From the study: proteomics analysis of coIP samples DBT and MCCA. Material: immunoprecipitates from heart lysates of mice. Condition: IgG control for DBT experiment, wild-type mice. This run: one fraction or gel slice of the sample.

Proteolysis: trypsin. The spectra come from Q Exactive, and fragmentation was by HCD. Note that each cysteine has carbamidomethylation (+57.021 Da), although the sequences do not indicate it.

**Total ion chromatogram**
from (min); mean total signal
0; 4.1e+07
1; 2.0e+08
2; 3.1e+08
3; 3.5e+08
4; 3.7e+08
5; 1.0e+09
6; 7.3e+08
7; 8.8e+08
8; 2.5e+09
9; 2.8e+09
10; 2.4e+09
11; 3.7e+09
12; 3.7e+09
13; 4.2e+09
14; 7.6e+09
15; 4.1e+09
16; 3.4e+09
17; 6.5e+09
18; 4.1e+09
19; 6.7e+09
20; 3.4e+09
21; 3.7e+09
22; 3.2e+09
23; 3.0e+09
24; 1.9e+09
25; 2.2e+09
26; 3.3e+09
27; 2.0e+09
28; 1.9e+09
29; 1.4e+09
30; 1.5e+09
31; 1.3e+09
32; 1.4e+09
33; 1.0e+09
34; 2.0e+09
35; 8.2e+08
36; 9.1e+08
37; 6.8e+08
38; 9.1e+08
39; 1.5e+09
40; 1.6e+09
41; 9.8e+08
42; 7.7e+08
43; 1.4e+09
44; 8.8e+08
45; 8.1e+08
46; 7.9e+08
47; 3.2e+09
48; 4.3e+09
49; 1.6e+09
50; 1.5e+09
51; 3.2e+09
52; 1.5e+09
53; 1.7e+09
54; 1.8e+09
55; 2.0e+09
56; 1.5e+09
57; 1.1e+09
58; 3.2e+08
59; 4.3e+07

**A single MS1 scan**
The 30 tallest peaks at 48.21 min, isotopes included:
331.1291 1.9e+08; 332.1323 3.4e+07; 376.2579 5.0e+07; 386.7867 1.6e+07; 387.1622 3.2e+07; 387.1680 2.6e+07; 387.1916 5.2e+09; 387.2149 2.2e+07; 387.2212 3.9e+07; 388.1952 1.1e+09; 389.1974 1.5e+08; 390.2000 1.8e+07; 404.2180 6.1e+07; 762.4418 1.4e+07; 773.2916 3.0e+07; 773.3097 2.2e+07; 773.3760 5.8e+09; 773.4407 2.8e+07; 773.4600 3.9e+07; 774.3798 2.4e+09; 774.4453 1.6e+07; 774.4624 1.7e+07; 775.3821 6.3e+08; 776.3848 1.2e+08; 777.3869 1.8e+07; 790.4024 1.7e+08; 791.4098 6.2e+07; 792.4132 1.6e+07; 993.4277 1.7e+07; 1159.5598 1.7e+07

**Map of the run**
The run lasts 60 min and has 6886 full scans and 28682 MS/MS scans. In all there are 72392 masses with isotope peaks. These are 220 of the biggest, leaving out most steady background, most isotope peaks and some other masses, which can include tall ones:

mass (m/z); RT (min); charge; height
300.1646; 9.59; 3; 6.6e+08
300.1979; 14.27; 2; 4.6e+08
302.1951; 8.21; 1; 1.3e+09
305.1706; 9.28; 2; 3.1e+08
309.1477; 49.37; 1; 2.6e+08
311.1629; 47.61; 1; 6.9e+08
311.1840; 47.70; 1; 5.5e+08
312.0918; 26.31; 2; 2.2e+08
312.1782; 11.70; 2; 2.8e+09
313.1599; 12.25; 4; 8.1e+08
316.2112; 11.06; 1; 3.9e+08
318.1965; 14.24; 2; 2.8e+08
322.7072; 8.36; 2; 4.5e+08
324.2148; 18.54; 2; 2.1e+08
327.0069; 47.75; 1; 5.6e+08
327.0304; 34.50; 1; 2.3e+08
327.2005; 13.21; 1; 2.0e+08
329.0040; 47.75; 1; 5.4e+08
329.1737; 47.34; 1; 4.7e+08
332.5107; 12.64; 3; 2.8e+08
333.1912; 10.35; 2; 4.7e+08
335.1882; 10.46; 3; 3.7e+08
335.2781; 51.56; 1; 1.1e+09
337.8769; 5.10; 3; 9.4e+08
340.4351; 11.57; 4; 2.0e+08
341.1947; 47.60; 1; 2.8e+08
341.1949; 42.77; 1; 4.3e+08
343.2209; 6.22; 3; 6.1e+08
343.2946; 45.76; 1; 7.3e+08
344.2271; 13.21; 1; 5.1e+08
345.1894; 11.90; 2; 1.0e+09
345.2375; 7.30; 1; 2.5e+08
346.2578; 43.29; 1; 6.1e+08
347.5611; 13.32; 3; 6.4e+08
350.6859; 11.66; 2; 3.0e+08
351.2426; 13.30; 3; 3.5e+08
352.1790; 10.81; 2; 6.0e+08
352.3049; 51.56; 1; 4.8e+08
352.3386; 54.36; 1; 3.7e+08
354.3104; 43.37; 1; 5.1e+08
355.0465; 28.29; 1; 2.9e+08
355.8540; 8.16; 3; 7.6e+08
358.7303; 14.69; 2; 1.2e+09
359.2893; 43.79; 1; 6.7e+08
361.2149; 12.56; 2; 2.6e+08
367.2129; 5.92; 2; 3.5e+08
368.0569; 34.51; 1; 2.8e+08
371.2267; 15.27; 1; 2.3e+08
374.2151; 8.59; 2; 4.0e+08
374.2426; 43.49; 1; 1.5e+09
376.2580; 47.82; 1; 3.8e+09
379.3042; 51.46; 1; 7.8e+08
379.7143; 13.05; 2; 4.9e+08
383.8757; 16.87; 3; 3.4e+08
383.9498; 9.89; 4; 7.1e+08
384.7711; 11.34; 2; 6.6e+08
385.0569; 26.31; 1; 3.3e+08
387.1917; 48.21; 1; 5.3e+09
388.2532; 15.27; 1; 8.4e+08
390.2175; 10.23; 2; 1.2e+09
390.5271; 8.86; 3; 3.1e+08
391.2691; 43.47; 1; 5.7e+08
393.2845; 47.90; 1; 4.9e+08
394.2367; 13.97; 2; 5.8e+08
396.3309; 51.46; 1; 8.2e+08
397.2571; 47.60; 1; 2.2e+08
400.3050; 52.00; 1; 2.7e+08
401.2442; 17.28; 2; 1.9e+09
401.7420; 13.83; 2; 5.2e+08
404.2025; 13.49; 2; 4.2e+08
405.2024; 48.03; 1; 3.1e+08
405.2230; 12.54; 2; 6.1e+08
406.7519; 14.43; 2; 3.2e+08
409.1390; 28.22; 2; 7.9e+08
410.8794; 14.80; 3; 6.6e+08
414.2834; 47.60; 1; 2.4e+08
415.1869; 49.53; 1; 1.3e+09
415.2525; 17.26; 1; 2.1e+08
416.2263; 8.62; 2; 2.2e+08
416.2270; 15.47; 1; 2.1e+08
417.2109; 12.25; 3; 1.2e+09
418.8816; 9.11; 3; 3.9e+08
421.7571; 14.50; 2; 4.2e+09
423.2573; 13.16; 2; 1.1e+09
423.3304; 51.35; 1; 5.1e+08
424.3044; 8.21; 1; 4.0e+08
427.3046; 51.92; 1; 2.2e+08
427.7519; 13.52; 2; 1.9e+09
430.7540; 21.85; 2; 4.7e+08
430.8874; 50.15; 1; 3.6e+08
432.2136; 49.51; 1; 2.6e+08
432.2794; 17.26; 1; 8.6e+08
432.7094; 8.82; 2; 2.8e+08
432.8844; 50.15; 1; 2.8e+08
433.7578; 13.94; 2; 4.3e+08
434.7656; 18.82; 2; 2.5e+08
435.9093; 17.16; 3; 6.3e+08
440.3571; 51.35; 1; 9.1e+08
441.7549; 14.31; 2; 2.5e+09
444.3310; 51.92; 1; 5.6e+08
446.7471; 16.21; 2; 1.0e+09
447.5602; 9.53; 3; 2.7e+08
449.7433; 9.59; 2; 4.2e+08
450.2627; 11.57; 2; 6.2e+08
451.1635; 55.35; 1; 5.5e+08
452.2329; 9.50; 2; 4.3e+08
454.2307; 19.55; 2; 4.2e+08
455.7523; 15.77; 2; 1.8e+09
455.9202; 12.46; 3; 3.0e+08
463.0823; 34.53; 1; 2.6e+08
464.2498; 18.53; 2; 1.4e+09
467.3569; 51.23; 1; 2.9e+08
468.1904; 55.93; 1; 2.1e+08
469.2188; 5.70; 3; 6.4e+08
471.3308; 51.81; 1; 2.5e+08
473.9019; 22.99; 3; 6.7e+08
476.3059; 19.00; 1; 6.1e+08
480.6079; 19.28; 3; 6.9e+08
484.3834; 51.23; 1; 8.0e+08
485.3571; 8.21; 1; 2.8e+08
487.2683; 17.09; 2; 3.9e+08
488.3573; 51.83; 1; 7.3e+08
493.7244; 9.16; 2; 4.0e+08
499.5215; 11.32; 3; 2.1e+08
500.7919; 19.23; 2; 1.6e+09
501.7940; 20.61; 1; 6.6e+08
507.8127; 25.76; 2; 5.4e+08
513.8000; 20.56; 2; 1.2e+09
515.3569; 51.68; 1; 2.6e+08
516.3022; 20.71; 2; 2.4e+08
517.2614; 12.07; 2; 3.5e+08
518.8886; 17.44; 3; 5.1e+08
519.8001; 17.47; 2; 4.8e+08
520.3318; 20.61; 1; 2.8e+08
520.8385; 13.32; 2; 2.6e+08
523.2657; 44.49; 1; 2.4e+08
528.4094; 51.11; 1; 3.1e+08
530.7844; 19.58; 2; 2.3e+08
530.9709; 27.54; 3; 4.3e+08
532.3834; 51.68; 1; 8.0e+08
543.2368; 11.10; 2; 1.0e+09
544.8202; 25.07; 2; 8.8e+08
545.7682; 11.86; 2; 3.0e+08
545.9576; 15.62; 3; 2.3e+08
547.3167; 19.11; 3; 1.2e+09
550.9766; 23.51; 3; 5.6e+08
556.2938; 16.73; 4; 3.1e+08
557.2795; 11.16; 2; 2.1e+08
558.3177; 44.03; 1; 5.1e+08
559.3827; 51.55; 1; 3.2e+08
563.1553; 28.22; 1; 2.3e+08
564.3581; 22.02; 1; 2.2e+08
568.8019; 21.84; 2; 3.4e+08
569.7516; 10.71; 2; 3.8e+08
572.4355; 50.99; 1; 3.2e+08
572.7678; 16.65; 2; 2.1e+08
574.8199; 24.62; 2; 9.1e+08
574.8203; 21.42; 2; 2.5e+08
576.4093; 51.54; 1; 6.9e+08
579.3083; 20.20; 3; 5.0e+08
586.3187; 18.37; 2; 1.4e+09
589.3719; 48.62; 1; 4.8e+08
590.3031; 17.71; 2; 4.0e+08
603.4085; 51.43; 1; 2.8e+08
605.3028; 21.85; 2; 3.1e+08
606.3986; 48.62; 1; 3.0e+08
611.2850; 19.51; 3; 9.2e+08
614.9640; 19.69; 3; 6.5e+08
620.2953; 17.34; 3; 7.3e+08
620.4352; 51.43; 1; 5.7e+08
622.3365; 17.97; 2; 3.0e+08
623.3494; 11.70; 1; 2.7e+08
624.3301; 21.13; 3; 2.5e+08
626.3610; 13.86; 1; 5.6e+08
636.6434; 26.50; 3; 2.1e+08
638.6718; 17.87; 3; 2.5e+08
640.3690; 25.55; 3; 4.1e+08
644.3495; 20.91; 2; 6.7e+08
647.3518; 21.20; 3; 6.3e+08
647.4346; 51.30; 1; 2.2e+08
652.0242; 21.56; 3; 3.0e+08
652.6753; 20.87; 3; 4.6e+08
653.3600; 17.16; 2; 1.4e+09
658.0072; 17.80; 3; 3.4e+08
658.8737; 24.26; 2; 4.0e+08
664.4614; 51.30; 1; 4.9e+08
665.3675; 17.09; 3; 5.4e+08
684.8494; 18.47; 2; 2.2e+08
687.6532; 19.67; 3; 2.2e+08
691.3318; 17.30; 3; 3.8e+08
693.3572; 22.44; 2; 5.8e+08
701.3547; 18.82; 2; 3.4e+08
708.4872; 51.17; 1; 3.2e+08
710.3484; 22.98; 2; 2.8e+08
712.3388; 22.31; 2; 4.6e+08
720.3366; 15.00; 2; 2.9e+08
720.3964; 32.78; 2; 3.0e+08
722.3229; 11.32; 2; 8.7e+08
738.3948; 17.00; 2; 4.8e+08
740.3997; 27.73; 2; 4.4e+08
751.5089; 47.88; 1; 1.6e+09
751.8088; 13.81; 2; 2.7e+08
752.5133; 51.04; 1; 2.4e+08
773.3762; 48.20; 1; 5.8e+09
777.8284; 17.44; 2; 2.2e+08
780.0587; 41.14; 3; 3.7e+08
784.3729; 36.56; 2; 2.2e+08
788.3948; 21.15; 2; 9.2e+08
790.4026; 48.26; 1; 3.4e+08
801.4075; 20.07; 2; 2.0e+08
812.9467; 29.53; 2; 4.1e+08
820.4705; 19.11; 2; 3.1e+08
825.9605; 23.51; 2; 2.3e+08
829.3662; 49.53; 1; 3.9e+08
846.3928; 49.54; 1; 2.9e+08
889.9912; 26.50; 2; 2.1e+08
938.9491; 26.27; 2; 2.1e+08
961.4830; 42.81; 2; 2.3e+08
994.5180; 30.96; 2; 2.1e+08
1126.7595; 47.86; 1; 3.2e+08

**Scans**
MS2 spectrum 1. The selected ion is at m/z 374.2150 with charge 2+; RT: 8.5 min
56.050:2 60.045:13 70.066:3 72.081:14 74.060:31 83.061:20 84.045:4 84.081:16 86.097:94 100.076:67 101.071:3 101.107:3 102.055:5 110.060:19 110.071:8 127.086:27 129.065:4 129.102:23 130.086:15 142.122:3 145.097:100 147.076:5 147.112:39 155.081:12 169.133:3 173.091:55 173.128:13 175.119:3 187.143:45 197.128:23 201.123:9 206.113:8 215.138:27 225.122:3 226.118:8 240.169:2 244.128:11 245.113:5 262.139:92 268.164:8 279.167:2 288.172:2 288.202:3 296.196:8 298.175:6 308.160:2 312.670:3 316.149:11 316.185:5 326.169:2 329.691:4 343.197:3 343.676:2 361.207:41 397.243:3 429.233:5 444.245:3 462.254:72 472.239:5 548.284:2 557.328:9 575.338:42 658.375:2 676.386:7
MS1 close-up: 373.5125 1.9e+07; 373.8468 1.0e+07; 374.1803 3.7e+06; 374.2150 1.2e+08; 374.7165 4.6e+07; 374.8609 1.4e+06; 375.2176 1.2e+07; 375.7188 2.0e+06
ID: ATLTVDK
Chance of being right: 99%
From: Igh protein (Igh, Q6PJA7) (or a close relative)
Peak identities: 72.081 = imm(V), 74.060 = imm(T), 84.081 = imm(K-NH3), 86.097 = imm(L/I), 101.107 = imm(K), 129.102 = y1-H2O, 130.086 = y1-NH3, 145.097 = a2, 147.112 = y1, 155.081 = b2-H2O, 173.091 = b2, 173.128 = internal-TV-CO, 187.143 = internal-TL-CO, 197.128 = internal-TL-H2O, 201.123 = internal-TV, 215.138 = internal-TL, 244.128 = y2-H2O, 245.113 = y2-NH3, 262.139 = y2, 268.164 = b3-H2O, 279.167 = y5-H2O++, 288.172 = y5++, 298.175 = internal-TLT-H2O, 316.149 = internal-TVD, 316.185 = internal-TLT, 329.691 = y6-H2O++, 343.197 = y3-H2O, 361.207 = y3, 429.233 = internal-LTVD, 444.245 = y4-H2O, 462.254 = y4, 557.328 = y5-H2O, 575.338 = y5, 658.375 = y6-H2O, 676.386 = y6

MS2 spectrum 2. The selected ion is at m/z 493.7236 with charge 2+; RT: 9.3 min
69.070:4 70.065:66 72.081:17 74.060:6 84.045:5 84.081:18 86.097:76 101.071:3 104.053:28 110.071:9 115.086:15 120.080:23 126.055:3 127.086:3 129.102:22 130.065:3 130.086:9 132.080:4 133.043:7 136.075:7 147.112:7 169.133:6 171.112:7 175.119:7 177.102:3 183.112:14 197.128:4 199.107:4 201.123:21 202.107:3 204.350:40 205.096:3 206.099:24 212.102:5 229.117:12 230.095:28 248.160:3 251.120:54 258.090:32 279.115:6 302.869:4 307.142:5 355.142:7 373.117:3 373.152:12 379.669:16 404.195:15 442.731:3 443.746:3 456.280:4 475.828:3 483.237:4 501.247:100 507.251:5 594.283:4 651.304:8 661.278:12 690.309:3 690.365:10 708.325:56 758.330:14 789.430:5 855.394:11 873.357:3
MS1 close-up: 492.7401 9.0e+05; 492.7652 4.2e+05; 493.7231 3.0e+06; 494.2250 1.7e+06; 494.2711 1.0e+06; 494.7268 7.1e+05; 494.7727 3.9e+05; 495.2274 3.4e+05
ID: MFGGSGTSSR
Chance of being right: 90%
From: Vimentin (Vim, P20152)
Peak identities: 74.060 = imm(T), 104.053 = imm(M), 120.080 = imm(F), 175.119 = y1, 251.120 = a2, 279.115 = b2, 507.251 = y5, 594.283 = y6, 651.304 = y7, 690.309 = y8-H2O, 708.325 = y8, 855.394 = y9

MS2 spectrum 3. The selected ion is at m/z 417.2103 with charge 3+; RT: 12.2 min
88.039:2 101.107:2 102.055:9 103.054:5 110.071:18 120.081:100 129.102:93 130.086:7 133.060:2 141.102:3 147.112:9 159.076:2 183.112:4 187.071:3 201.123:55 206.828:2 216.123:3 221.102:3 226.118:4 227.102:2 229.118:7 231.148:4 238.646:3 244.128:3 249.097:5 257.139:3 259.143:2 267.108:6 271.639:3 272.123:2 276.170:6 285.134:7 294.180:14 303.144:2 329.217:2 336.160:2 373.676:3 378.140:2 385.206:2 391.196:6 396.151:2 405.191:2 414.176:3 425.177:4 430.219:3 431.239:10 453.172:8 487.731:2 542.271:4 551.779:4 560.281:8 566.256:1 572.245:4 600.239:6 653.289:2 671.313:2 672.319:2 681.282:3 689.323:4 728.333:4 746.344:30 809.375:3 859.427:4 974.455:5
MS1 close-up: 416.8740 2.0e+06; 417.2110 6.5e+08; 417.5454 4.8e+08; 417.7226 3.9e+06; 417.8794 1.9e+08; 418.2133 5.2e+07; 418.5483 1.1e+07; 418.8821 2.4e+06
ID: FKDLGEEHFK
Chance of being right: 99%
From: Albumin (ALB, P02769, Bos taurus), a common contaminant
Peak identities: 88.039 = imm(D), 101.107 = imm(K), 102.055 = imm(E), 110.071 = imm(H), 120.081 = imm(F), 129.102 = y1-H2O, 130.086 = y1-NH3, 147.112 = y1, 159.076 = internal-GE-CO, 187.071 = internal-GE, 201.123 = internal-DL-CO, 216.123 = y3++, 229.118 = internal-DL, 244.128 = b4-NH3++, 249.097 = internal-EH-H2O, 257.139 = internal-HF-CO, 259.143 = b2-NH3, 267.108 = internal-EH, 271.639 = y4-H2O++, 276.170 = b2, 285.134 = internal-HF, 294.180 = y2, 336.160 = y5-H2O++, 373.676 = y6++, 378.140 = internal-EEH-H2O, 391.196 = b3, 396.151 = internal-EEH, 414.176 = internal-EHF, 430.219 = y7++, 431.239 = y3, 453.172 = internal-GEEH, 487.731 = y8++, 542.271 = y4-H2O, 551.779 = y9++, 560.281 = y4, 671.313 = y5-H2O, 689.323 = y5, 728.333 = y6-H2O, 746.344 = y6, 859.427 = y7, 974.455 = y8

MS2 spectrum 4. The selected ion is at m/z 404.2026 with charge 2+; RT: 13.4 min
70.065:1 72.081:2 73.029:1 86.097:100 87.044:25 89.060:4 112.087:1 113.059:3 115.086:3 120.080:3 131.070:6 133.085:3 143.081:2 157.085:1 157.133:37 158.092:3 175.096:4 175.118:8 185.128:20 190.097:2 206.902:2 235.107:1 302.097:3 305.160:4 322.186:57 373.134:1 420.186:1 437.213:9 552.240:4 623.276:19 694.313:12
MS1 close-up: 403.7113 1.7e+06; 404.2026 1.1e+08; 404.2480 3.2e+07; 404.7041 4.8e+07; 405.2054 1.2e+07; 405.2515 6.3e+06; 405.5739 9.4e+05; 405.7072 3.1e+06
ID: LAADDFR
Chance of being right: 99%
From: Keratin, type I cytoskeletal 10 (KRT10, P13645, Homo sapiens) (or a close relative), a common contaminant
Peak identities: 86.097 = imm(L/I), 112.087 = imm(R-NH3), 115.086 = internal-AA-CO, 120.080 = imm(F), 143.081 = internal-AA, 157.133 = a2, 158.092 = y1-NH3, 175.118 = y1, 185.128 = b2, 302.097 = internal-ADD, 305.160 = y2-NH3, 322.186 = y2, 373.134 = internal-AADD, 420.186 = y3-NH3, 437.213 = y3, 552.240 = y4, 623.276 = y5, 694.313 = y6

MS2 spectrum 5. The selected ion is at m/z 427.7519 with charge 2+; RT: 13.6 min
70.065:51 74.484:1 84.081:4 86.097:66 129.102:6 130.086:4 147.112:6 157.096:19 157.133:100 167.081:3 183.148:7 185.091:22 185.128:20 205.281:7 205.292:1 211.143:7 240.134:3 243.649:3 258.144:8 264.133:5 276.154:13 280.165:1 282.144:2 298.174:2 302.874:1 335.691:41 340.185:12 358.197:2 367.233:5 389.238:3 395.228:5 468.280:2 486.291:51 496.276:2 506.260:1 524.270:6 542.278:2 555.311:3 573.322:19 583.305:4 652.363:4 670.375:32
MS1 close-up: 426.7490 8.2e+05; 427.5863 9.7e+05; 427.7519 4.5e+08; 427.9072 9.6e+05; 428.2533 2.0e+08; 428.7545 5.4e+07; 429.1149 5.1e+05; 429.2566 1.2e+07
ID: ALPSPIEK
Chance of being right: 99%
From: Ig-like domain-containing protein (Q9D8L4)
Peak identities: 70.065 = imm(P), 84.081 = imm(K-NH3), 86.097 = imm(L/I), 129.102 = y1-H2O, 130.086 = y1-NH3, 147.112 = y1, 157.096 = internal-PS-CO, 157.133 = a2, 167.081 = internal-PS-H2O, 183.148 = internal-LP-CO, 185.091 = internal-PS, 185.128 = b2, 211.143 = internal-LP, 243.649 = y4++, 258.144 = y2-H2O, 264.133 = internal-PSP-H2O, 276.154 = y2, 280.165 = internal-LPS-H2O, 282.144 = internal-PSP, 298.174 = internal-LPS, 335.691 = y6++, 340.185 = internal-PIE, 389.238 = y3, 395.228 = internal-LPSP, 468.280 = y4-H2O, 486.291 = y4, 524.270 = internal-PSPIE, 555.311 = y5-H2O, 573.322 = y5, 652.363 = y6-H2O, 670.375 = y6

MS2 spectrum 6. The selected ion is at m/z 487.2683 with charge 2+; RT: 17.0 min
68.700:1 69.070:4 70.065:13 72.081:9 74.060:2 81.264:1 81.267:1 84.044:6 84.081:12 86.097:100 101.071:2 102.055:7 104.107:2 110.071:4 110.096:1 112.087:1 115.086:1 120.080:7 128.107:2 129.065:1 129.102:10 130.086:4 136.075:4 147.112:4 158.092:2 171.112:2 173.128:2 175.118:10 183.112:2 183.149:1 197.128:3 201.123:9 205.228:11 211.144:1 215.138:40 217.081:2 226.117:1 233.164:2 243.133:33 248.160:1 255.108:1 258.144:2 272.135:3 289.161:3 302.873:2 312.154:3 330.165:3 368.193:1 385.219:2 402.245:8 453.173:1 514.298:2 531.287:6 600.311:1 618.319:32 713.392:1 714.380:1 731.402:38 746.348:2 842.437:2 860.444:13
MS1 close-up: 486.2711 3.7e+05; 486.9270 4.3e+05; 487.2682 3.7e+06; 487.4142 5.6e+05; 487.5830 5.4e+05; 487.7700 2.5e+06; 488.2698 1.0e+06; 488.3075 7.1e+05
ID: IEISELNR
Chance of being right: 99%
From: Keratin, type II cytoskeletal 1 (KRT1, P04264, Homo sapiens) (or a close relative), a common contaminant
Peak identities: 84.044 = imm(E-H2O), 86.097 = imm(L/I), 102.055 = imm(E), 112.087 = imm(R-NH3), 158.092 = y1-NH3, 173.128 = internal-IS-CO, 175.118 = y1, 183.112 = internal-IS-H2O, 201.123 = internal-IS, 215.138 = a2, 217.081 = internal-SE, 243.133 = b2, 272.135 = y2-NH3, 289.161 = y2, 312.154 = internal-EIS-H2O, 330.165 = internal-EIS, 385.219 = y3-NH3, 402.245 = y3, 531.287 = y4, 600.311 = y5-H2O, 618.319 = y5, 713.392 = y6-H2O, 714.380 = y6-NH3, 731.402 = y6, 842.437 = y7-H2O, 860.444 = y7

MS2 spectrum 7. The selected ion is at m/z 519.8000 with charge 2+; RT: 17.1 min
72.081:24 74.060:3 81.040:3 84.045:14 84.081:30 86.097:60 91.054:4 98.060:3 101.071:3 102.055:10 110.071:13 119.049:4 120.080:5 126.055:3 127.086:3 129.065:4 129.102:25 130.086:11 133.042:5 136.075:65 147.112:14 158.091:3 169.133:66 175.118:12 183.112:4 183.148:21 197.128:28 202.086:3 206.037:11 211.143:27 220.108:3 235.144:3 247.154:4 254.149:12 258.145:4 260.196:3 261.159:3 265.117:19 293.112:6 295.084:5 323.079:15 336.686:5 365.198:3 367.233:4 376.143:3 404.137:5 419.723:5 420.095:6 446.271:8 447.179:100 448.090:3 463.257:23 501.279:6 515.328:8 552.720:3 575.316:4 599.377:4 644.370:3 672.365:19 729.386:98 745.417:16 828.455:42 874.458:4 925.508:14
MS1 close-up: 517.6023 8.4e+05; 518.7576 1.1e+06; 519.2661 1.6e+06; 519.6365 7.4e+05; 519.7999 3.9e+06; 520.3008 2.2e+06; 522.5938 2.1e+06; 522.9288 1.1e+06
ID: IPVGPETLGR
Chance of being right: 99%
From: ATP synthase F(1) complex catalytic subunit beta, mitochondrial (Atp5f1b, P56480)
Peak identities: 72.081 = imm(V), 74.060 = imm(T), 84.045 = imm(E-H2O), 86.097 = imm(L/I), 102.055 = imm(E), 158.091 = y1-NH3, 175.118 = y1, 183.148 = a2, 211.143 = b2, 254.149 = internal-PVG, 336.686 = y6++, 365.198 = y7++, 367.233 = b4, 446.271 = y4, 463.257 = y9++, 575.316 = y5, 672.365 = y6, 729.386 = y7, 828.455 = y8, 925.508 = y9

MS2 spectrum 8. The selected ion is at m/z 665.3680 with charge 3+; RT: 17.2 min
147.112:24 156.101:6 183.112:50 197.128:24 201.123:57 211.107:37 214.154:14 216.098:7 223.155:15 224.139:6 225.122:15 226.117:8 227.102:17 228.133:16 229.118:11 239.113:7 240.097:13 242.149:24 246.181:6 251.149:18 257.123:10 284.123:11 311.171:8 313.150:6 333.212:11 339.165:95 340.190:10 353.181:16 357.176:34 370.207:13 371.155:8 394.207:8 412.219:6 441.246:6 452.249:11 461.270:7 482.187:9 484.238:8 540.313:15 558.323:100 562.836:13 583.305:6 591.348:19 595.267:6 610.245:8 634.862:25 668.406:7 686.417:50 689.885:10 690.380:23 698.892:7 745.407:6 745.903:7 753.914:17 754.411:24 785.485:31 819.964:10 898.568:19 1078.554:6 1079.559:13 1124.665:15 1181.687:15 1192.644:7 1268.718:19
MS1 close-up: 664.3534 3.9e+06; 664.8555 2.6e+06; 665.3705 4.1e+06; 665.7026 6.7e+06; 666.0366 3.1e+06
ID: EVQLQQSGPELVKPGASVK
Chance of being right: 99%
From: Igh protein (Igh, Q2KHS9) (or a close relative)
Peak identities: 147.112 = y1, 201.123 = a2, 211.107 = b2-H2O, 214.154 = internal-QL-CO, 216.098 = internal-QS, 226.117 = internal-PGA, 227.102 = internal-PE, 228.133 = internal-VQ, 229.118 = b2, 242.149 = internal-QL, 246.181 = y2, 257.123 = internal-QQ, 284.123 = internal-GPE, 313.150 = internal-PGAS, 333.212 = y3, 339.165 = b3-H2O, 357.176 = b3, 370.207 = internal-QLQ, 371.155 = internal-SGPE, 412.219 = internal-PGASV, 452.249 = b4-H2O, 461.270 = y5, 540.313 = y6-H2O, 558.323 = y6, 562.836 = y11++, 591.348 = y12++, 634.862 = y13++, 668.406 = y7-H2O, 686.417 = y7, 689.885 = y14-H2O++, 690.380 = y14-NH3++, 698.892 = y14++, 753.914 = y15-H2O++, 754.411 = y15-NH3++, 785.485 = y8, 898.568 = y9, 1124.665 = y11, 1181.687 = y12, 1268.718 = y13

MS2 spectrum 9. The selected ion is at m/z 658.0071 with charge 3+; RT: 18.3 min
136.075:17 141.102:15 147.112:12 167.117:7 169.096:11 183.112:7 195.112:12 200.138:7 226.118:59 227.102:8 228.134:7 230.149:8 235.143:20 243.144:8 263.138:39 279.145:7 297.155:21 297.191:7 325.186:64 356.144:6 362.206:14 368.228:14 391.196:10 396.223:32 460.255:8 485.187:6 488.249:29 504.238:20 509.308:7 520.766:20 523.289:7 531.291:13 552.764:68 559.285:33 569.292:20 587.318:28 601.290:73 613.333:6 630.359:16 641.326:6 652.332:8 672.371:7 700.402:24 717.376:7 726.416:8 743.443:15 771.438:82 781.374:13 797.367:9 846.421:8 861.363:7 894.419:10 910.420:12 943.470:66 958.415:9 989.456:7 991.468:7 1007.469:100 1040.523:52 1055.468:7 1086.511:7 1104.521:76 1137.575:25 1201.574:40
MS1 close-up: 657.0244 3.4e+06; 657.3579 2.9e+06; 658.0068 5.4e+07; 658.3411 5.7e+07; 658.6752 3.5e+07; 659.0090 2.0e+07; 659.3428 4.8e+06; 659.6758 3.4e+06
ID: APQVYVLPPPEEEM(ox)TKK
Chance of being right: 99%
From: Immunoglobulin heavy constant gamma 2A (Ighg2a, P01865) (or a close relative)
Peak identities: 136.075 = imm(Y), 141.102 = a2, 147.112 = y1, 167.117 = internal-PP-CO, 169.096 = b2, 195.112 = internal-PP, 200.138 = internal-QV-CO, 226.118 = internal-PQ, 227.102 = internal-PE, 228.134 = internal-QV, 230.149 = internal-TK, 235.143 = internal-VY-CO, 263.138 = internal-VY, 279.145 = b3-H2O, 297.155 = b3, 325.186 = internal-PQV, 356.144 = internal-PEE, 362.206 = internal-VYV, 368.228 = a4, 391.196 = internal-QVY, 396.223 = b4, 485.187 = internal-PEEE, 488.249 = internal-PQVY, 504.238 = y8++, 520.766 = y9-CH4SO++, 523.289 = y4, 531.291 = a5, 552.764 = y9++, 559.285 = b5, 569.292 = y10-CH4SO++, 587.318 = internal-PQVYV, 601.290 = y10++, 641.326 = b6-NH3, 652.332 = y5, 700.402 = internal-PQVYVL, 717.376 = y6-CH4SO, 743.443 = a7, 771.438 = b7, 781.374 = y6, 846.421 = y7-CH4SO, 910.420 = y7, 943.470 = y8-CH4SO, 989.456 = y8-H2O, 1007.469 = y8, 1040.523 = y9-CH4SO, 1086.511 = y9-H2O, 1104.521 = y9, 1137.575 = y10-CH4SO, 1201.574 = y10

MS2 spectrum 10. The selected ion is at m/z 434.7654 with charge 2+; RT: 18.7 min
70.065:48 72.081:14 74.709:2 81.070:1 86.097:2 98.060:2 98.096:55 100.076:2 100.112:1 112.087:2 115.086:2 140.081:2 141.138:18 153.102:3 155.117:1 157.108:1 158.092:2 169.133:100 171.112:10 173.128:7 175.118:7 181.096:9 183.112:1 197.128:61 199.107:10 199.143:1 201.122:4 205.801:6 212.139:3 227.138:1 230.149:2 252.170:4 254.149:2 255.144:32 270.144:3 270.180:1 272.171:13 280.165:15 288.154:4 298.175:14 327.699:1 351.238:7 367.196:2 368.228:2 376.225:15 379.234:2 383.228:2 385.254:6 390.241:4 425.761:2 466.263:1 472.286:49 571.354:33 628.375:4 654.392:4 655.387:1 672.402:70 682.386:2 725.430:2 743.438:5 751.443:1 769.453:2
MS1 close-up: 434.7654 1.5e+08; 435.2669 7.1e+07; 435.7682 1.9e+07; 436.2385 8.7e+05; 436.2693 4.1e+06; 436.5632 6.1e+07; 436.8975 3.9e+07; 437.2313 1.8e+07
ID: (+26)-VATVSLPR
Chance of being right: 80%
Other candidates: something unlisted (20%)
From: Trypsin (P00761, Sus scrofa), a common contaminant, if the peptide is right
Peak identities: 70.065 = imm(P), 72.081 = imm(V), 86.097 = imm(L/I), 98.096 = a1, 112.087 = imm(R-NH3), 157.108 = y1-H2O, 158.092 = y1-NH3, 169.133 = a2, 173.128 = internal-TV-CO, 175.118 = y1, 183.112 = internal-TV-H2O, 197.128 = b2, 201.122 = internal-TV, 255.144 = y2-NH3, 270.144 = internal-TVS-H2O, 270.180 = a3, 272.171 = y2, 280.165 = b3-H2O, 288.154 = internal-TVS, 298.175 = b3, 327.699 = y6-H2O++, 368.228 = y3-NH3, 379.234 = b4-H2O, 385.254 = y3, 425.761 = precursor-H2O++, 466.263 = b5-H2O, 472.286 = y4, 571.354 = y5, 654.392 = y6-H2O, 672.402 = y6, 725.430 = y7-H2O, 743.438 = y7

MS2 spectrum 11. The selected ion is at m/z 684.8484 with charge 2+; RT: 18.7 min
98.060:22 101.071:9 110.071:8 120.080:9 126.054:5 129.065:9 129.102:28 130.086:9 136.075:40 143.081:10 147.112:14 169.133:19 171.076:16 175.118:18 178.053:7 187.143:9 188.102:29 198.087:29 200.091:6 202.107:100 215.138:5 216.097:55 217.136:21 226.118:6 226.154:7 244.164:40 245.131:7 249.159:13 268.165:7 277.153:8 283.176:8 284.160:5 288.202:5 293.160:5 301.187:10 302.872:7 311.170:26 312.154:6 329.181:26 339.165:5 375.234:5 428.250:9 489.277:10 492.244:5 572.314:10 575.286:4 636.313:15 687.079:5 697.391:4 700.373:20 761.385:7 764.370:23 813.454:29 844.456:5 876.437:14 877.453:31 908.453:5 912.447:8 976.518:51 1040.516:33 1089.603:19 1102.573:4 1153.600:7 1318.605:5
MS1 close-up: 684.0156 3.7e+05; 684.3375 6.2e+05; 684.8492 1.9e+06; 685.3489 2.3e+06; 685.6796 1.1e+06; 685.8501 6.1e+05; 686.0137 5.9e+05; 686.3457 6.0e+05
ID: NTLYPQM(diox)SKVR
Chance of being right: 35%
Other candidates: something unlisted (65%)
From: IgM heavy chain VDJ region (Ighv4-2, X5J5L7), if the peptide is right
Peak identities: 101.071 = imm(Q), 136.075 = imm(Y), 175.118 = y1, 188.102 = a2, 198.087 = b2-H2O, 216.097 = b2, 301.187 = a3, 311.170 = b3-H2O, 312.154 = b3-NH3, 329.181 = b3, 492.244 = b4, 877.453 = y7, 1040.516 = y8, 1153.600 = y9

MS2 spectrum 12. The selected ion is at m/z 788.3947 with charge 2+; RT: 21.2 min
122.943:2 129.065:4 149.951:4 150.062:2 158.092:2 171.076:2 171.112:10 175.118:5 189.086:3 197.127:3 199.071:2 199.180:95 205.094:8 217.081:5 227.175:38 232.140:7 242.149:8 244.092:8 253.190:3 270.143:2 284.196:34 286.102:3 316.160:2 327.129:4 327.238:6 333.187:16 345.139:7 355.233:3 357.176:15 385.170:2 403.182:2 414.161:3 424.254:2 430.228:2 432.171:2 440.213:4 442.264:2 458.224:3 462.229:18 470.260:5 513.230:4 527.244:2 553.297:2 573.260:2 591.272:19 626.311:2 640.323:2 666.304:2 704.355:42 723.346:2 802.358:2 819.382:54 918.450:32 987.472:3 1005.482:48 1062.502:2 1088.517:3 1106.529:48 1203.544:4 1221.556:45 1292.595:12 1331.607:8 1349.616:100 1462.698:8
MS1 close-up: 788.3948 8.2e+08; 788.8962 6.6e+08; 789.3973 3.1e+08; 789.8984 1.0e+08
ID: ILGADTSVDLEETGR
Chance of being right: 99%
From: ATP synthase F(1) complex subunit alpha, mitochondrial (Atp5f1a, Q03265)
Peak identities: 129.065 = internal-GA, 158.092 = y1-NH3, 171.076 = internal-TS-H2O, 171.112 = internal-LG, 175.118 = y1, 189.086 = internal-TS, 199.071 = internal-DT-H2O, 199.180 = a2, 217.081 = internal-DT, 227.175 = b2, 232.140 = y2, 242.149 = internal-LGA, 244.092 = internal-GAD, 284.196 = b3, 316.160 = y3-NH3, 327.238 = a4, 333.187 = y3, 345.139 = internal-GADT, 355.233 = b4, 357.176 = internal-LGAD, 403.182 = internal-DTSV, 442.264 = a5, 462.229 = y4, 470.260 = b5, 553.297 = b6-H2O, 573.260 = y5-H2O, 591.272 = y5, 640.323 = b7-H2O, 666.304 = y13-H2O++, 704.355 = y6, 723.346 = y14-NH3++, 802.358 = y7-NH3, 819.382 = y7, 918.450 = y8, 987.472 = y9-H2O, 1005.482 = y9, 1088.517 = y10-H2O, 1106.529 = y10, 1203.544 = y11-H2O, 1221.556 = y11, 1292.595 = y12, 1331.607 = y13-H2O, 1349.616 = y13, 1462.698 = y14

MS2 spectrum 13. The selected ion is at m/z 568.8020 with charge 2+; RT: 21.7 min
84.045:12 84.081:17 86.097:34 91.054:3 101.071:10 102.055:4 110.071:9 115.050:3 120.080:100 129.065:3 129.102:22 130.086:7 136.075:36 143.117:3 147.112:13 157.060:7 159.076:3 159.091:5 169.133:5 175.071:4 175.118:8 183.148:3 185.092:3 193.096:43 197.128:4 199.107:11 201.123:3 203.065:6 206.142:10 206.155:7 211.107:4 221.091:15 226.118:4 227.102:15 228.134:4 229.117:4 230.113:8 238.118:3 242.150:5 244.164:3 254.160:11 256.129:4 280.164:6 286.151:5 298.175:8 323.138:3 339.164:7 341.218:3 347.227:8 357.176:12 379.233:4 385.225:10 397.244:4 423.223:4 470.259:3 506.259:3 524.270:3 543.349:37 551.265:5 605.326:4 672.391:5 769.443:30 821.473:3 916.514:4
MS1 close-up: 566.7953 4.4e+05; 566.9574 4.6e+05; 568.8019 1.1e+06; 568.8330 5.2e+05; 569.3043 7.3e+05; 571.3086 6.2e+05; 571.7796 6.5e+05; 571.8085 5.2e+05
ID: GYFPEPVTVK
Chance of being right: 99%
From: Ig gamma-3 chain C region (P03987)
Peak identities: 84.045 = imm(E-H2O), 84.081 = imm(K-NH3), 102.055 = imm(E), 120.080 = imm(F), 129.102 = y1-H2O, 130.086 = y1-NH3, 136.075 = imm(Y), 147.112 = y1, 169.133 = internal-PV-CO, 193.096 = a2, 197.128 = internal-PV, 199.107 = internal-PE-CO, 201.123 = internal-VT, 221.091 = b2, 227.102 = internal-PE, 280.164 = internal-PVT-H2O, 298.175 = internal-PVT, 347.227 = y3, 385.225 = y7++, 397.244 = internal-PVTV, 423.223 = internal-PEPV, 524.270 = internal-PEPVT, 543.349 = y5, 672.391 = y6, 769.443 = y7, 916.514 = y8

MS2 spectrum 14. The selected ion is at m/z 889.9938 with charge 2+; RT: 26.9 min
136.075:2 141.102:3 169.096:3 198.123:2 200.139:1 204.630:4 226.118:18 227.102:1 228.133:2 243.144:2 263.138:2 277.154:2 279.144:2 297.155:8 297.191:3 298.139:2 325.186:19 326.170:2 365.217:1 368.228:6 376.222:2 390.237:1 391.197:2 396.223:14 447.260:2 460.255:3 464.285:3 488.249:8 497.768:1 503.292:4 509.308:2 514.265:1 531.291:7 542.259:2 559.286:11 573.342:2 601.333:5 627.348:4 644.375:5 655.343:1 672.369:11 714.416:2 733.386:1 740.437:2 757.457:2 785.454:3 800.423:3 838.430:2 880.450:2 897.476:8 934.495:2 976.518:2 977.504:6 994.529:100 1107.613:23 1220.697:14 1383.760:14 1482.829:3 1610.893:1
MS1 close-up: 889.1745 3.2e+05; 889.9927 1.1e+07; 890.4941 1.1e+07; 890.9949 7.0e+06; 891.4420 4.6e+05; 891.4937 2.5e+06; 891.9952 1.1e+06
ID: APQVYILPPPAEQLSR
Chance of being right: 99%
From: Ighg protein (Ighg, Q91Z05)
Peak identities: 136.075 = imm(Y), 141.102 = a2, 169.096 = b2, 198.123 = internal-PQ-CO, 200.139 = internal-QV-CO, 226.118 = internal-PQ, 228.133 = internal-QV, 263.138 = internal-VY, 277.154 = internal-YI, 279.144 = b3-H2O, 297.155 = b3, 298.139 = internal-PAE, 325.186 = internal-PQV, 368.228 = a4, 376.222 = internal-VYI, 390.237 = internal-YIL, 391.197 = internal-QVY, 396.223 = b4, 488.249 = internal-PQVY, 497.768 = y9++, 503.292 = y4, 531.291 = a5, 542.259 = b5-NH3, 559.286 = b5, 601.333 = internal-PQVYI, 644.375 = a6, 655.343 = b6-NH3, 672.369 = b6, 714.416 = internal-PQVYIL, 757.457 = a7, 785.454 = b7, 800.423 = y7, 880.450 = y8-NH3, 897.476 = y8, 976.518 = y9-H2O, 977.504 = y9-NH3, 994.529 = y9, 1107.613 = y10, 1220.697 = y11, 1383.760 = y12, 1482.829 = y13, 1610.893 = y14

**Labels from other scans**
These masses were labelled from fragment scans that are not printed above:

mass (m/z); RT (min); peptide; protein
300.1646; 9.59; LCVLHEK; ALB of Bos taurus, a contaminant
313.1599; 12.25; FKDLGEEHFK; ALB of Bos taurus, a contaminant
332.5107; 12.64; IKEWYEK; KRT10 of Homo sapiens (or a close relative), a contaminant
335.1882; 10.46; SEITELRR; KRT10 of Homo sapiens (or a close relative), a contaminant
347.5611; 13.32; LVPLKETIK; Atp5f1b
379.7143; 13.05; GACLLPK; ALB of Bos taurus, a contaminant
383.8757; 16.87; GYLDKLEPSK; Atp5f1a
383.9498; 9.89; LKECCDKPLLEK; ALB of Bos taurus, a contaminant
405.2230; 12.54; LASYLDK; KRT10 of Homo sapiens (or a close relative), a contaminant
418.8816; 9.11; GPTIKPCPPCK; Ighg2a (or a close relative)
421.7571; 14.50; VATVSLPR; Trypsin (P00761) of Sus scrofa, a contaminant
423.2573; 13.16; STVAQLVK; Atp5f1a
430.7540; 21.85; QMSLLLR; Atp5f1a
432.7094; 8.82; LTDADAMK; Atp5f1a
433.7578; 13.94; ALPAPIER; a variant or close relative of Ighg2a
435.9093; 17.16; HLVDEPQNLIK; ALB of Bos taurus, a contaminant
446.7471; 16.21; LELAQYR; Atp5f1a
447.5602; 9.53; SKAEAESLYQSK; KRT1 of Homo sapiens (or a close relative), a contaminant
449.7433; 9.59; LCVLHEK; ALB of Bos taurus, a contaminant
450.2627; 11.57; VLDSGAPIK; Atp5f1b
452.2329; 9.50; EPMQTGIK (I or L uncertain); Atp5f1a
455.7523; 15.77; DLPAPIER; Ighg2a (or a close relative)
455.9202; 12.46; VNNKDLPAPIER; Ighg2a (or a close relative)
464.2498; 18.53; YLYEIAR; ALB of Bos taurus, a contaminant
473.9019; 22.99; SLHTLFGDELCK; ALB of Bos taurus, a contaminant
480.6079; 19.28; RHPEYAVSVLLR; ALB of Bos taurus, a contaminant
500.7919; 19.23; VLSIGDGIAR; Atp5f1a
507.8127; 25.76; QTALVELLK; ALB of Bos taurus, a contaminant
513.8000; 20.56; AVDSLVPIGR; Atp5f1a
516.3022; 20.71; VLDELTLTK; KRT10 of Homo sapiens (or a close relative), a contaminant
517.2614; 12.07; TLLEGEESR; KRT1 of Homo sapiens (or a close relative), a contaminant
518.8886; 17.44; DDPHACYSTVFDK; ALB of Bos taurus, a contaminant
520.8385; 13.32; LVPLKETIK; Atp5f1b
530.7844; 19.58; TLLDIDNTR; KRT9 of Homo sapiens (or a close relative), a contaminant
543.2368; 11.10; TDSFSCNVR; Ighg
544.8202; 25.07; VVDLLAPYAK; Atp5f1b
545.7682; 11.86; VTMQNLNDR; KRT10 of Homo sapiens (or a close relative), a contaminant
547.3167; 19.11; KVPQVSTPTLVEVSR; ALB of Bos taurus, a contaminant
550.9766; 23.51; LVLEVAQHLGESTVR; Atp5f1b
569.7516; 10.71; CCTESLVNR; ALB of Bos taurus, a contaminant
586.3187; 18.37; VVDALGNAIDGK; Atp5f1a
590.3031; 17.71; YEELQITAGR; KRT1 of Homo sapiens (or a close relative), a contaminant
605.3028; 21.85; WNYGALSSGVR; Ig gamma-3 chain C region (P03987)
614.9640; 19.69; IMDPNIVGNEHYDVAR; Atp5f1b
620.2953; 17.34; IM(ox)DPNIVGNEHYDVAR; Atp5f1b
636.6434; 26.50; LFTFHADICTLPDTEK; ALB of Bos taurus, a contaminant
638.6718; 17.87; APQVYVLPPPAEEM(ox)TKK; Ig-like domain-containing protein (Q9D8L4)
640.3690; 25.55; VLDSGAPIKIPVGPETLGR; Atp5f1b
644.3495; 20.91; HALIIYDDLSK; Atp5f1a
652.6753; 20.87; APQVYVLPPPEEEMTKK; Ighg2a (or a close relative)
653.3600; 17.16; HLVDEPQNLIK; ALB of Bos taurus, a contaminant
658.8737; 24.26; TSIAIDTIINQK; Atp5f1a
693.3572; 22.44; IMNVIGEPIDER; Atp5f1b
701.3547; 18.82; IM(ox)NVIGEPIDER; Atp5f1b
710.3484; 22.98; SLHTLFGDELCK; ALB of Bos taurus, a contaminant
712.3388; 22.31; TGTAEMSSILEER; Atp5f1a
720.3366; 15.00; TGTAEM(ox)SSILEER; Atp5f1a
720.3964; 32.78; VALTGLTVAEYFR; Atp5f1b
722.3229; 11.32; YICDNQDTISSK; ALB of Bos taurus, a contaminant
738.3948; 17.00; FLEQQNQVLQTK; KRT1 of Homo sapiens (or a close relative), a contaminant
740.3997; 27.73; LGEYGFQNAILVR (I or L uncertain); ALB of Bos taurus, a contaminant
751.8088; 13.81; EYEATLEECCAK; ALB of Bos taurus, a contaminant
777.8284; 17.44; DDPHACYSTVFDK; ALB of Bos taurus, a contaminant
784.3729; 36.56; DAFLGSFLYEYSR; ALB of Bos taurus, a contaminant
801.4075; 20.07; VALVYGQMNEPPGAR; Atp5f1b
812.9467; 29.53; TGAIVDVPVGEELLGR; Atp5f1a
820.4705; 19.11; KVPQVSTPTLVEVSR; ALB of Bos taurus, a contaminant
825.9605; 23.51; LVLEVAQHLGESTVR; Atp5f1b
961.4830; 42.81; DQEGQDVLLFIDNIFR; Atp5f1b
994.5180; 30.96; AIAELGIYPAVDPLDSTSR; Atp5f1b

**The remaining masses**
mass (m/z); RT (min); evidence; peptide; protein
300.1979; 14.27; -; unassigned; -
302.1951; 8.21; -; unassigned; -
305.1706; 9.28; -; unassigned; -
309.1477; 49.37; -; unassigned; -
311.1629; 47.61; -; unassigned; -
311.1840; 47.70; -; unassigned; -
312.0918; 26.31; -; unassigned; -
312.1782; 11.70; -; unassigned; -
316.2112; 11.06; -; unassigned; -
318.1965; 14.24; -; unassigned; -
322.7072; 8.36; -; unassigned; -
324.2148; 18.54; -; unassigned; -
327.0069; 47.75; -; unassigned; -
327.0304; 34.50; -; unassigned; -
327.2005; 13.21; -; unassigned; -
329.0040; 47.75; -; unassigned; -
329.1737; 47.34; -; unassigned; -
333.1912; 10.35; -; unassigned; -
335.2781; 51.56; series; probably a PEG-type polymer or detergent, one of a series with steps of C2H4O; -
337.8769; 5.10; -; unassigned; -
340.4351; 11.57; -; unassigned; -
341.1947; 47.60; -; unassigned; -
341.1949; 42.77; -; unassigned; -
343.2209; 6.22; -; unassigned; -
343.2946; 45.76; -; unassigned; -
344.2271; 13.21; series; probably a PEG-type polymer or detergent, one of a series with steps of C2H4O; -
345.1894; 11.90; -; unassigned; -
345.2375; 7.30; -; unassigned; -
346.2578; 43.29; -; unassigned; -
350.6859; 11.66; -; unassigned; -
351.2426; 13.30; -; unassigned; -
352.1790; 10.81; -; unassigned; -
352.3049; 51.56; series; probably a PEG-type polymer or detergent, one of a series with steps of C2H4O; -
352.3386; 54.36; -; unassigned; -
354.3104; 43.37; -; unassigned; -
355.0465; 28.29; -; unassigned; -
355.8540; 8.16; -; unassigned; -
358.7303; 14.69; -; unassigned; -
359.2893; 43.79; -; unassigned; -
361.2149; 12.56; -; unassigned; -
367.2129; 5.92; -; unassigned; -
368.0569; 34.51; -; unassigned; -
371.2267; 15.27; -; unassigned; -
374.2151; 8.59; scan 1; ATLTVDK; Igh (or a close relative)
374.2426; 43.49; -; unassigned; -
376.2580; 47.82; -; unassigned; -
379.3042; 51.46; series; probably a PEG-type polymer or detergent, one of a series with steps of C2H4O; -
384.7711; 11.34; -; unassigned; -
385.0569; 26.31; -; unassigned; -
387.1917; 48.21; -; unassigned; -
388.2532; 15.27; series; probably a PEG-type polymer or detergent, one of a series with steps of C2H4O; -
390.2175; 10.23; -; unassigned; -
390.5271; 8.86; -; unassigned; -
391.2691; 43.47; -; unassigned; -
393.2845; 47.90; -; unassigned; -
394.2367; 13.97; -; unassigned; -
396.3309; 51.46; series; probably a PEG-type polymer or detergent, one of a series with steps of C2H4O; -
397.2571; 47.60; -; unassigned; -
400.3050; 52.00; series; probably a PEG-type polymer or detergent, one of a series with steps of C2H4O; -
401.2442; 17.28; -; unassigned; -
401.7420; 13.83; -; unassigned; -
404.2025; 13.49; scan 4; LAADDFR; KRT10 of Homo sapiens (or a close relative), a contaminant
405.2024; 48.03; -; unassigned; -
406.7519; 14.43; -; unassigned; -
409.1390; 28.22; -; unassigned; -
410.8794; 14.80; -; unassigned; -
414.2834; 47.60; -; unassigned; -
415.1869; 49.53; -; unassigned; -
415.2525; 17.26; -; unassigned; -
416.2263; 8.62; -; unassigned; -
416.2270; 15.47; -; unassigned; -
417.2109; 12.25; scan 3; FKDLGEEHFK; ALB of Bos taurus, a contaminant
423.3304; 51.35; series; probably a PEG-type polymer or detergent, one of a series with steps of C2H4O; -
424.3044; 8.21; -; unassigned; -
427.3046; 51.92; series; probably a PEG-type polymer or detergent, one of a series with steps of C2H4O; -
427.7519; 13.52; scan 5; ALPSPIEK; Ig-like domain-containing protein (Q9D8L4)
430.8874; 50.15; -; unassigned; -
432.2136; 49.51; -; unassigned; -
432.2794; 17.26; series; probably a PEG-type polymer or detergent, one of a series with steps of C2H4O; -
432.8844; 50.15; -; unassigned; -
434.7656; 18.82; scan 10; (+26)-VATVSLPR (uncertain); Trypsin (P00761) of Sus scrofa, a contaminant, if the peptide is right
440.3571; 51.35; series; probably a PEG-type polymer or detergent, one of a series with steps of C2H4O; -
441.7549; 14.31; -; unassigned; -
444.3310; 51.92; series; probably a PEG-type polymer or detergent, one of a series with steps of C2H4O; -
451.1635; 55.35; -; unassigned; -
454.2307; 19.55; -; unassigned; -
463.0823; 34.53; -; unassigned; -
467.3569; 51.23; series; probably a PEG-type polymer or detergent, one of a series with steps of C2H4O; -
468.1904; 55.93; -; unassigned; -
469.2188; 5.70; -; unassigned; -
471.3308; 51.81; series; probably a PEG-type polymer or detergent, one of a series with steps of C2H4O; -
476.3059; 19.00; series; probably a PEG-type polymer or detergent, one of a series with steps of C2H4O; -
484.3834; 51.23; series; probably a PEG-type polymer or detergent, one of a series with steps of C2H4O; -
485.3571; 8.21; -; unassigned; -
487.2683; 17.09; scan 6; IEISELNR; KRT1 of Homo sapiens (or a close relative), a contaminant
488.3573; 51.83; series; probably a PEG-type polymer or detergent, one of a series with steps of C2H4O; -
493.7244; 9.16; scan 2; MFGGSGTSSR; Vim
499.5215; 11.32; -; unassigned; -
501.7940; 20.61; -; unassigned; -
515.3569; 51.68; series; probably a PEG-type polymer or detergent, one of a series with steps of C2H4O; -
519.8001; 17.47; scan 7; IPVGPETLGR; Atp5f1b
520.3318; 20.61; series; probably a PEG-type polymer or detergent, one of a series with steps of C2H4O; -
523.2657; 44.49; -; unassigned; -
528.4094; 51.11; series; probably a PEG-type polymer or detergent, one of a series with steps of C2H4O; -
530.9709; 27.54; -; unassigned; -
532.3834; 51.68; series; probably a PEG-type polymer or detergent, one of a series with steps of C2H4O; -
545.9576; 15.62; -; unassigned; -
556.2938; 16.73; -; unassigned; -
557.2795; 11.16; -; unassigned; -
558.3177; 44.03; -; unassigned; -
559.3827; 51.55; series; probably a PEG-type polymer or detergent, one of a series with steps of C2H4O; -
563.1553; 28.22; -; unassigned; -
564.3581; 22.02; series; probably a PEG-type polymer or detergent, one of a series with steps of C2H4O; -
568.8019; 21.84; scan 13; GYFPEPVTVK; Ig gamma-3 chain C region (P03987)
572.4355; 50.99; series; probably a PEG-type polymer or detergent, one of a series with steps of C2H4O; -
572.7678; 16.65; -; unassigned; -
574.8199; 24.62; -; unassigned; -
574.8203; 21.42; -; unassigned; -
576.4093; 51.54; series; probably a PEG-type polymer or detergent, one of a series with steps of C2H4O; -
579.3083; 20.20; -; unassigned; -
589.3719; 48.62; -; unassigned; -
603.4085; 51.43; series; probably a PEG-type polymer or detergent, one of a series with steps of C2H4O; -
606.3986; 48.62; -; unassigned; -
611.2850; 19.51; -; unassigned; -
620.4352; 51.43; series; probably a PEG-type polymer or detergent, one of a series with steps of C2H4O; -
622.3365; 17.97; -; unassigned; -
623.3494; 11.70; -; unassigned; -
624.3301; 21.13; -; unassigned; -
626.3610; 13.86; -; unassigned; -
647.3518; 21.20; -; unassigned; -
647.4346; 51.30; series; probably a PEG-type polymer or detergent, one of a series with steps of C2H4O; -
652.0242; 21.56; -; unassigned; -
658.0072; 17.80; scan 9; APQVYVLPPPEEEM(ox)TKK; Ighg2a (or a close relative)
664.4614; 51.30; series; probably a PEG-type polymer or detergent, one of a series with steps of C2H4O; -
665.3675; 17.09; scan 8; EVQLQQSGPELVKPGASVK; Igh (or a close relative)
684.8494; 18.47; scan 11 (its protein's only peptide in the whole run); NTLYPQM(diox)SKVR (only a guess); Ighv4-2, if the peptide is right (rests on one peptide)
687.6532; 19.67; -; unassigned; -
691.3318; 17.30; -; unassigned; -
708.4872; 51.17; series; probably a PEG-type polymer or detergent, one of a series with steps of C2H4O; -
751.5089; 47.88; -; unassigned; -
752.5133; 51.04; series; probably a PEG-type polymer or detergent, one of a series with steps of C2H4O; -
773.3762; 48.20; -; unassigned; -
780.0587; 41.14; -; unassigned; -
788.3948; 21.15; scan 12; ILGADTSVDLEETGR; Atp5f1a
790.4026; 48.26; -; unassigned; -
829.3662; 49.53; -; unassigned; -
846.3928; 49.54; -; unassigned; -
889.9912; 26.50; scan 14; APQVYILPPPAEQLSR; Ighg
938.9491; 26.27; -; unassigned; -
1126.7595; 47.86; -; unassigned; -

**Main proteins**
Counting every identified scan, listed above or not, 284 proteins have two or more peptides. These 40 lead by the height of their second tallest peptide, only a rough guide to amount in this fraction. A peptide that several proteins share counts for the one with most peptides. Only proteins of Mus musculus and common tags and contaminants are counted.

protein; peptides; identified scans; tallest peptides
Albumin (ALB, P02769, Bos taurus), a common contaminant; 98; 483; 2.4e+09 1.6e+09 1.4e+09
Immunoglobulin heavy constant gamma 2A (Ighg2a, P01865) (or a close relative); 43; 186; 1.8e+09 1.6e+09 4.6e+08
ATP synthase F(1) complex subunit alpha, mitochondrial (Atp5f1a, Q03265); 75; 320; 1.6e+09 1.4e+09 1.2e+09
ATP synthase F(1) complex catalytic subunit beta, mitochondrial (Atp5f1b, P56480); 50; 308; 1.1e+09 8.8e+08 8.7e+08
Keratin, type II cytoskeletal 1 (KRT1, P04264, Homo sapiens), a common contaminant; 46; 153; 4.8e+08 4.2e+08 4.0e+08
Keratin, type I cytoskeletal 10 (KRT10, P13645, Homo sapiens), a common contaminant; 40; 117; 6.1e+08 4.2e+08 4.1e+08
Ig gamma-3 chain C region (P03987); 15; 52; 3.7e+08 3.4e+08 3.1e+08
Ig-like domain-containing protein (Q9D8L4); 28; 93; 1.9e+09 2.5e+08 1.8e+08
Ighg protein (Ighg, Q91Z05); 24; 66; 1.0e+09 2.1e+08 1.6e+08
Igh protein (Igh, Q6PJA7); 21; 36; 4.0e+08 1.6e+08 1.3e+08
Keratin, type II cytoskeletal 2 epidermal (KRT2, P35908, Homo sapiens), a common contaminant; 35; 64; 1.6e+08 1.4e+08 1.0e+08
Keratin, type I cytoskeletal 9 (KRT9, P35527, Homo sapiens), a common contaminant; 33; 75; 2.3e+08 1.3e+08 1.2e+08
Trifunctional enzyme subunit beta, mitochondrial (Hadhb, Q99JY0); 32; 77; 1.3e+08 1.2e+08 1.1e+08
Sarcalumenin (Srl, Q7TQ48); 28; 63; 1.3e+08 1.2e+08 8.5e+07
TFG protein (Tfg, Q9Z1A1); 18; 31; 1.9e+08 1.2e+08 4.8e+07
Heterogeneous nuclear ribonucleoprotein H (Hnrnph1, O35737); 19; 38; 1.2e+08 1.1e+08 3.9e+07
Very long-chain specific acyl-CoA dehydrogenase, mitochondrial (Acadvl, P50544); 46; 89; 1.2e+08 1.0e+08 7.6e+07
Igh protein (Igh-VJ558, Q99KA4); 32; 49; 1.4e+08 1.0e+08 8.4e+07
Heterogeneous nuclear ribonucleoprotein L (Hnrnpl, Q8R081); 26; 64; 1.2e+08 9.9e+07 9.7e+07
Elongation factor 1-alpha 2 (Eef1a2, P62631); 18; 39; 1.4e+08 8.9e+07 7.8e+07
Igh protein (Igh, I6L985); 24; 59; 1.4e+08 7.0e+07 4.8e+07
Igh protein (Igh, Q2KHS9); 4; 17; 5.4e+08 6.6e+07 1.6e+07
Trypsin (P00761, Sus scrofa), a common contaminant; 12; 48; 4.2e+09 6.0e+07 1.1e+07
Vimentin (Vim, P20152); 20; 25; 4.0e+08 5.9e+07 1.7e+07
Heterogeneous nuclear ribonucleoprotein K (Hnrnpk, P61979); 22; 69; 1.5e+08 5.6e+07 5.3e+07
Tubulin beta-4B chain (Tubb4b, P68372); 22; 53; 5.6e+07 4.8e+07 3.0e+07
Keratin, type II cytoskeletal 5 (KRT5, P13647, Homo sapiens), a common contaminant; 29; 43; 4.7e+07 4.6e+07 4.4e+07
Igh protein (Igh, Q4V9Z4); 9; 16; 7.6e+07 4.4e+07 2.2e+07
Ribonuclease inhibitor (Rnh1, Q91VI7); 8; 12; 4.9e+07 4.4e+07 2.9e+07
Albumin (Alb, P07724); 26; 38; 5.6e+07 4.3e+07 4.2e+07
ADP/ATP translocase 1 (Slc25a4, P48962); 19; 32; 1.3e+08 3.8e+07 3.5e+07
Heterogeneous nuclear ribonucleoprotein Q (Syncrip, Q7TMK9); 20; 30; 4.1e+07 3.2e+07 2.7e+07
Fibromodulin (Fmod, P50608); 9; 21; 4.1e+07 3.1e+07 1.5e+07
Keratin, type I cytoskeletal 14 (KRT14, P02533, Homo sapiens), a common contaminant; 23; 33; 3.7e+07 3.0e+07 2.8e+07
Igk protein (Igk, Q58EU8); 8; 12; 3.0e+07 3.0e+07 5.2e+06
Succinate dehydrogenase [ubiquinone] flavoprotein subunit, mitochondrial (Sdha, Q8K2B3); 22; 31; 1.2e+08 2.9e+07 2.8e+07
RNA-binding protein FUS (Fus, P56959); 15; 28; 5.6e+07 2.9e+07 2.1e+07
60 kDa heat shock protein, mitochondrial (Hspd1, P63038); 28; 35; 4.0e+07 2.8e+07 2.6e+07
Igh protein (Igh, Q6PIP8); 5; 14; 5.0e+07 2.8e+07 1.3e+07
Tubulin alpha-4A chain (Tuba4a, P68368); 4; 8; 2.9e+07 2.6e+07 5.3e+06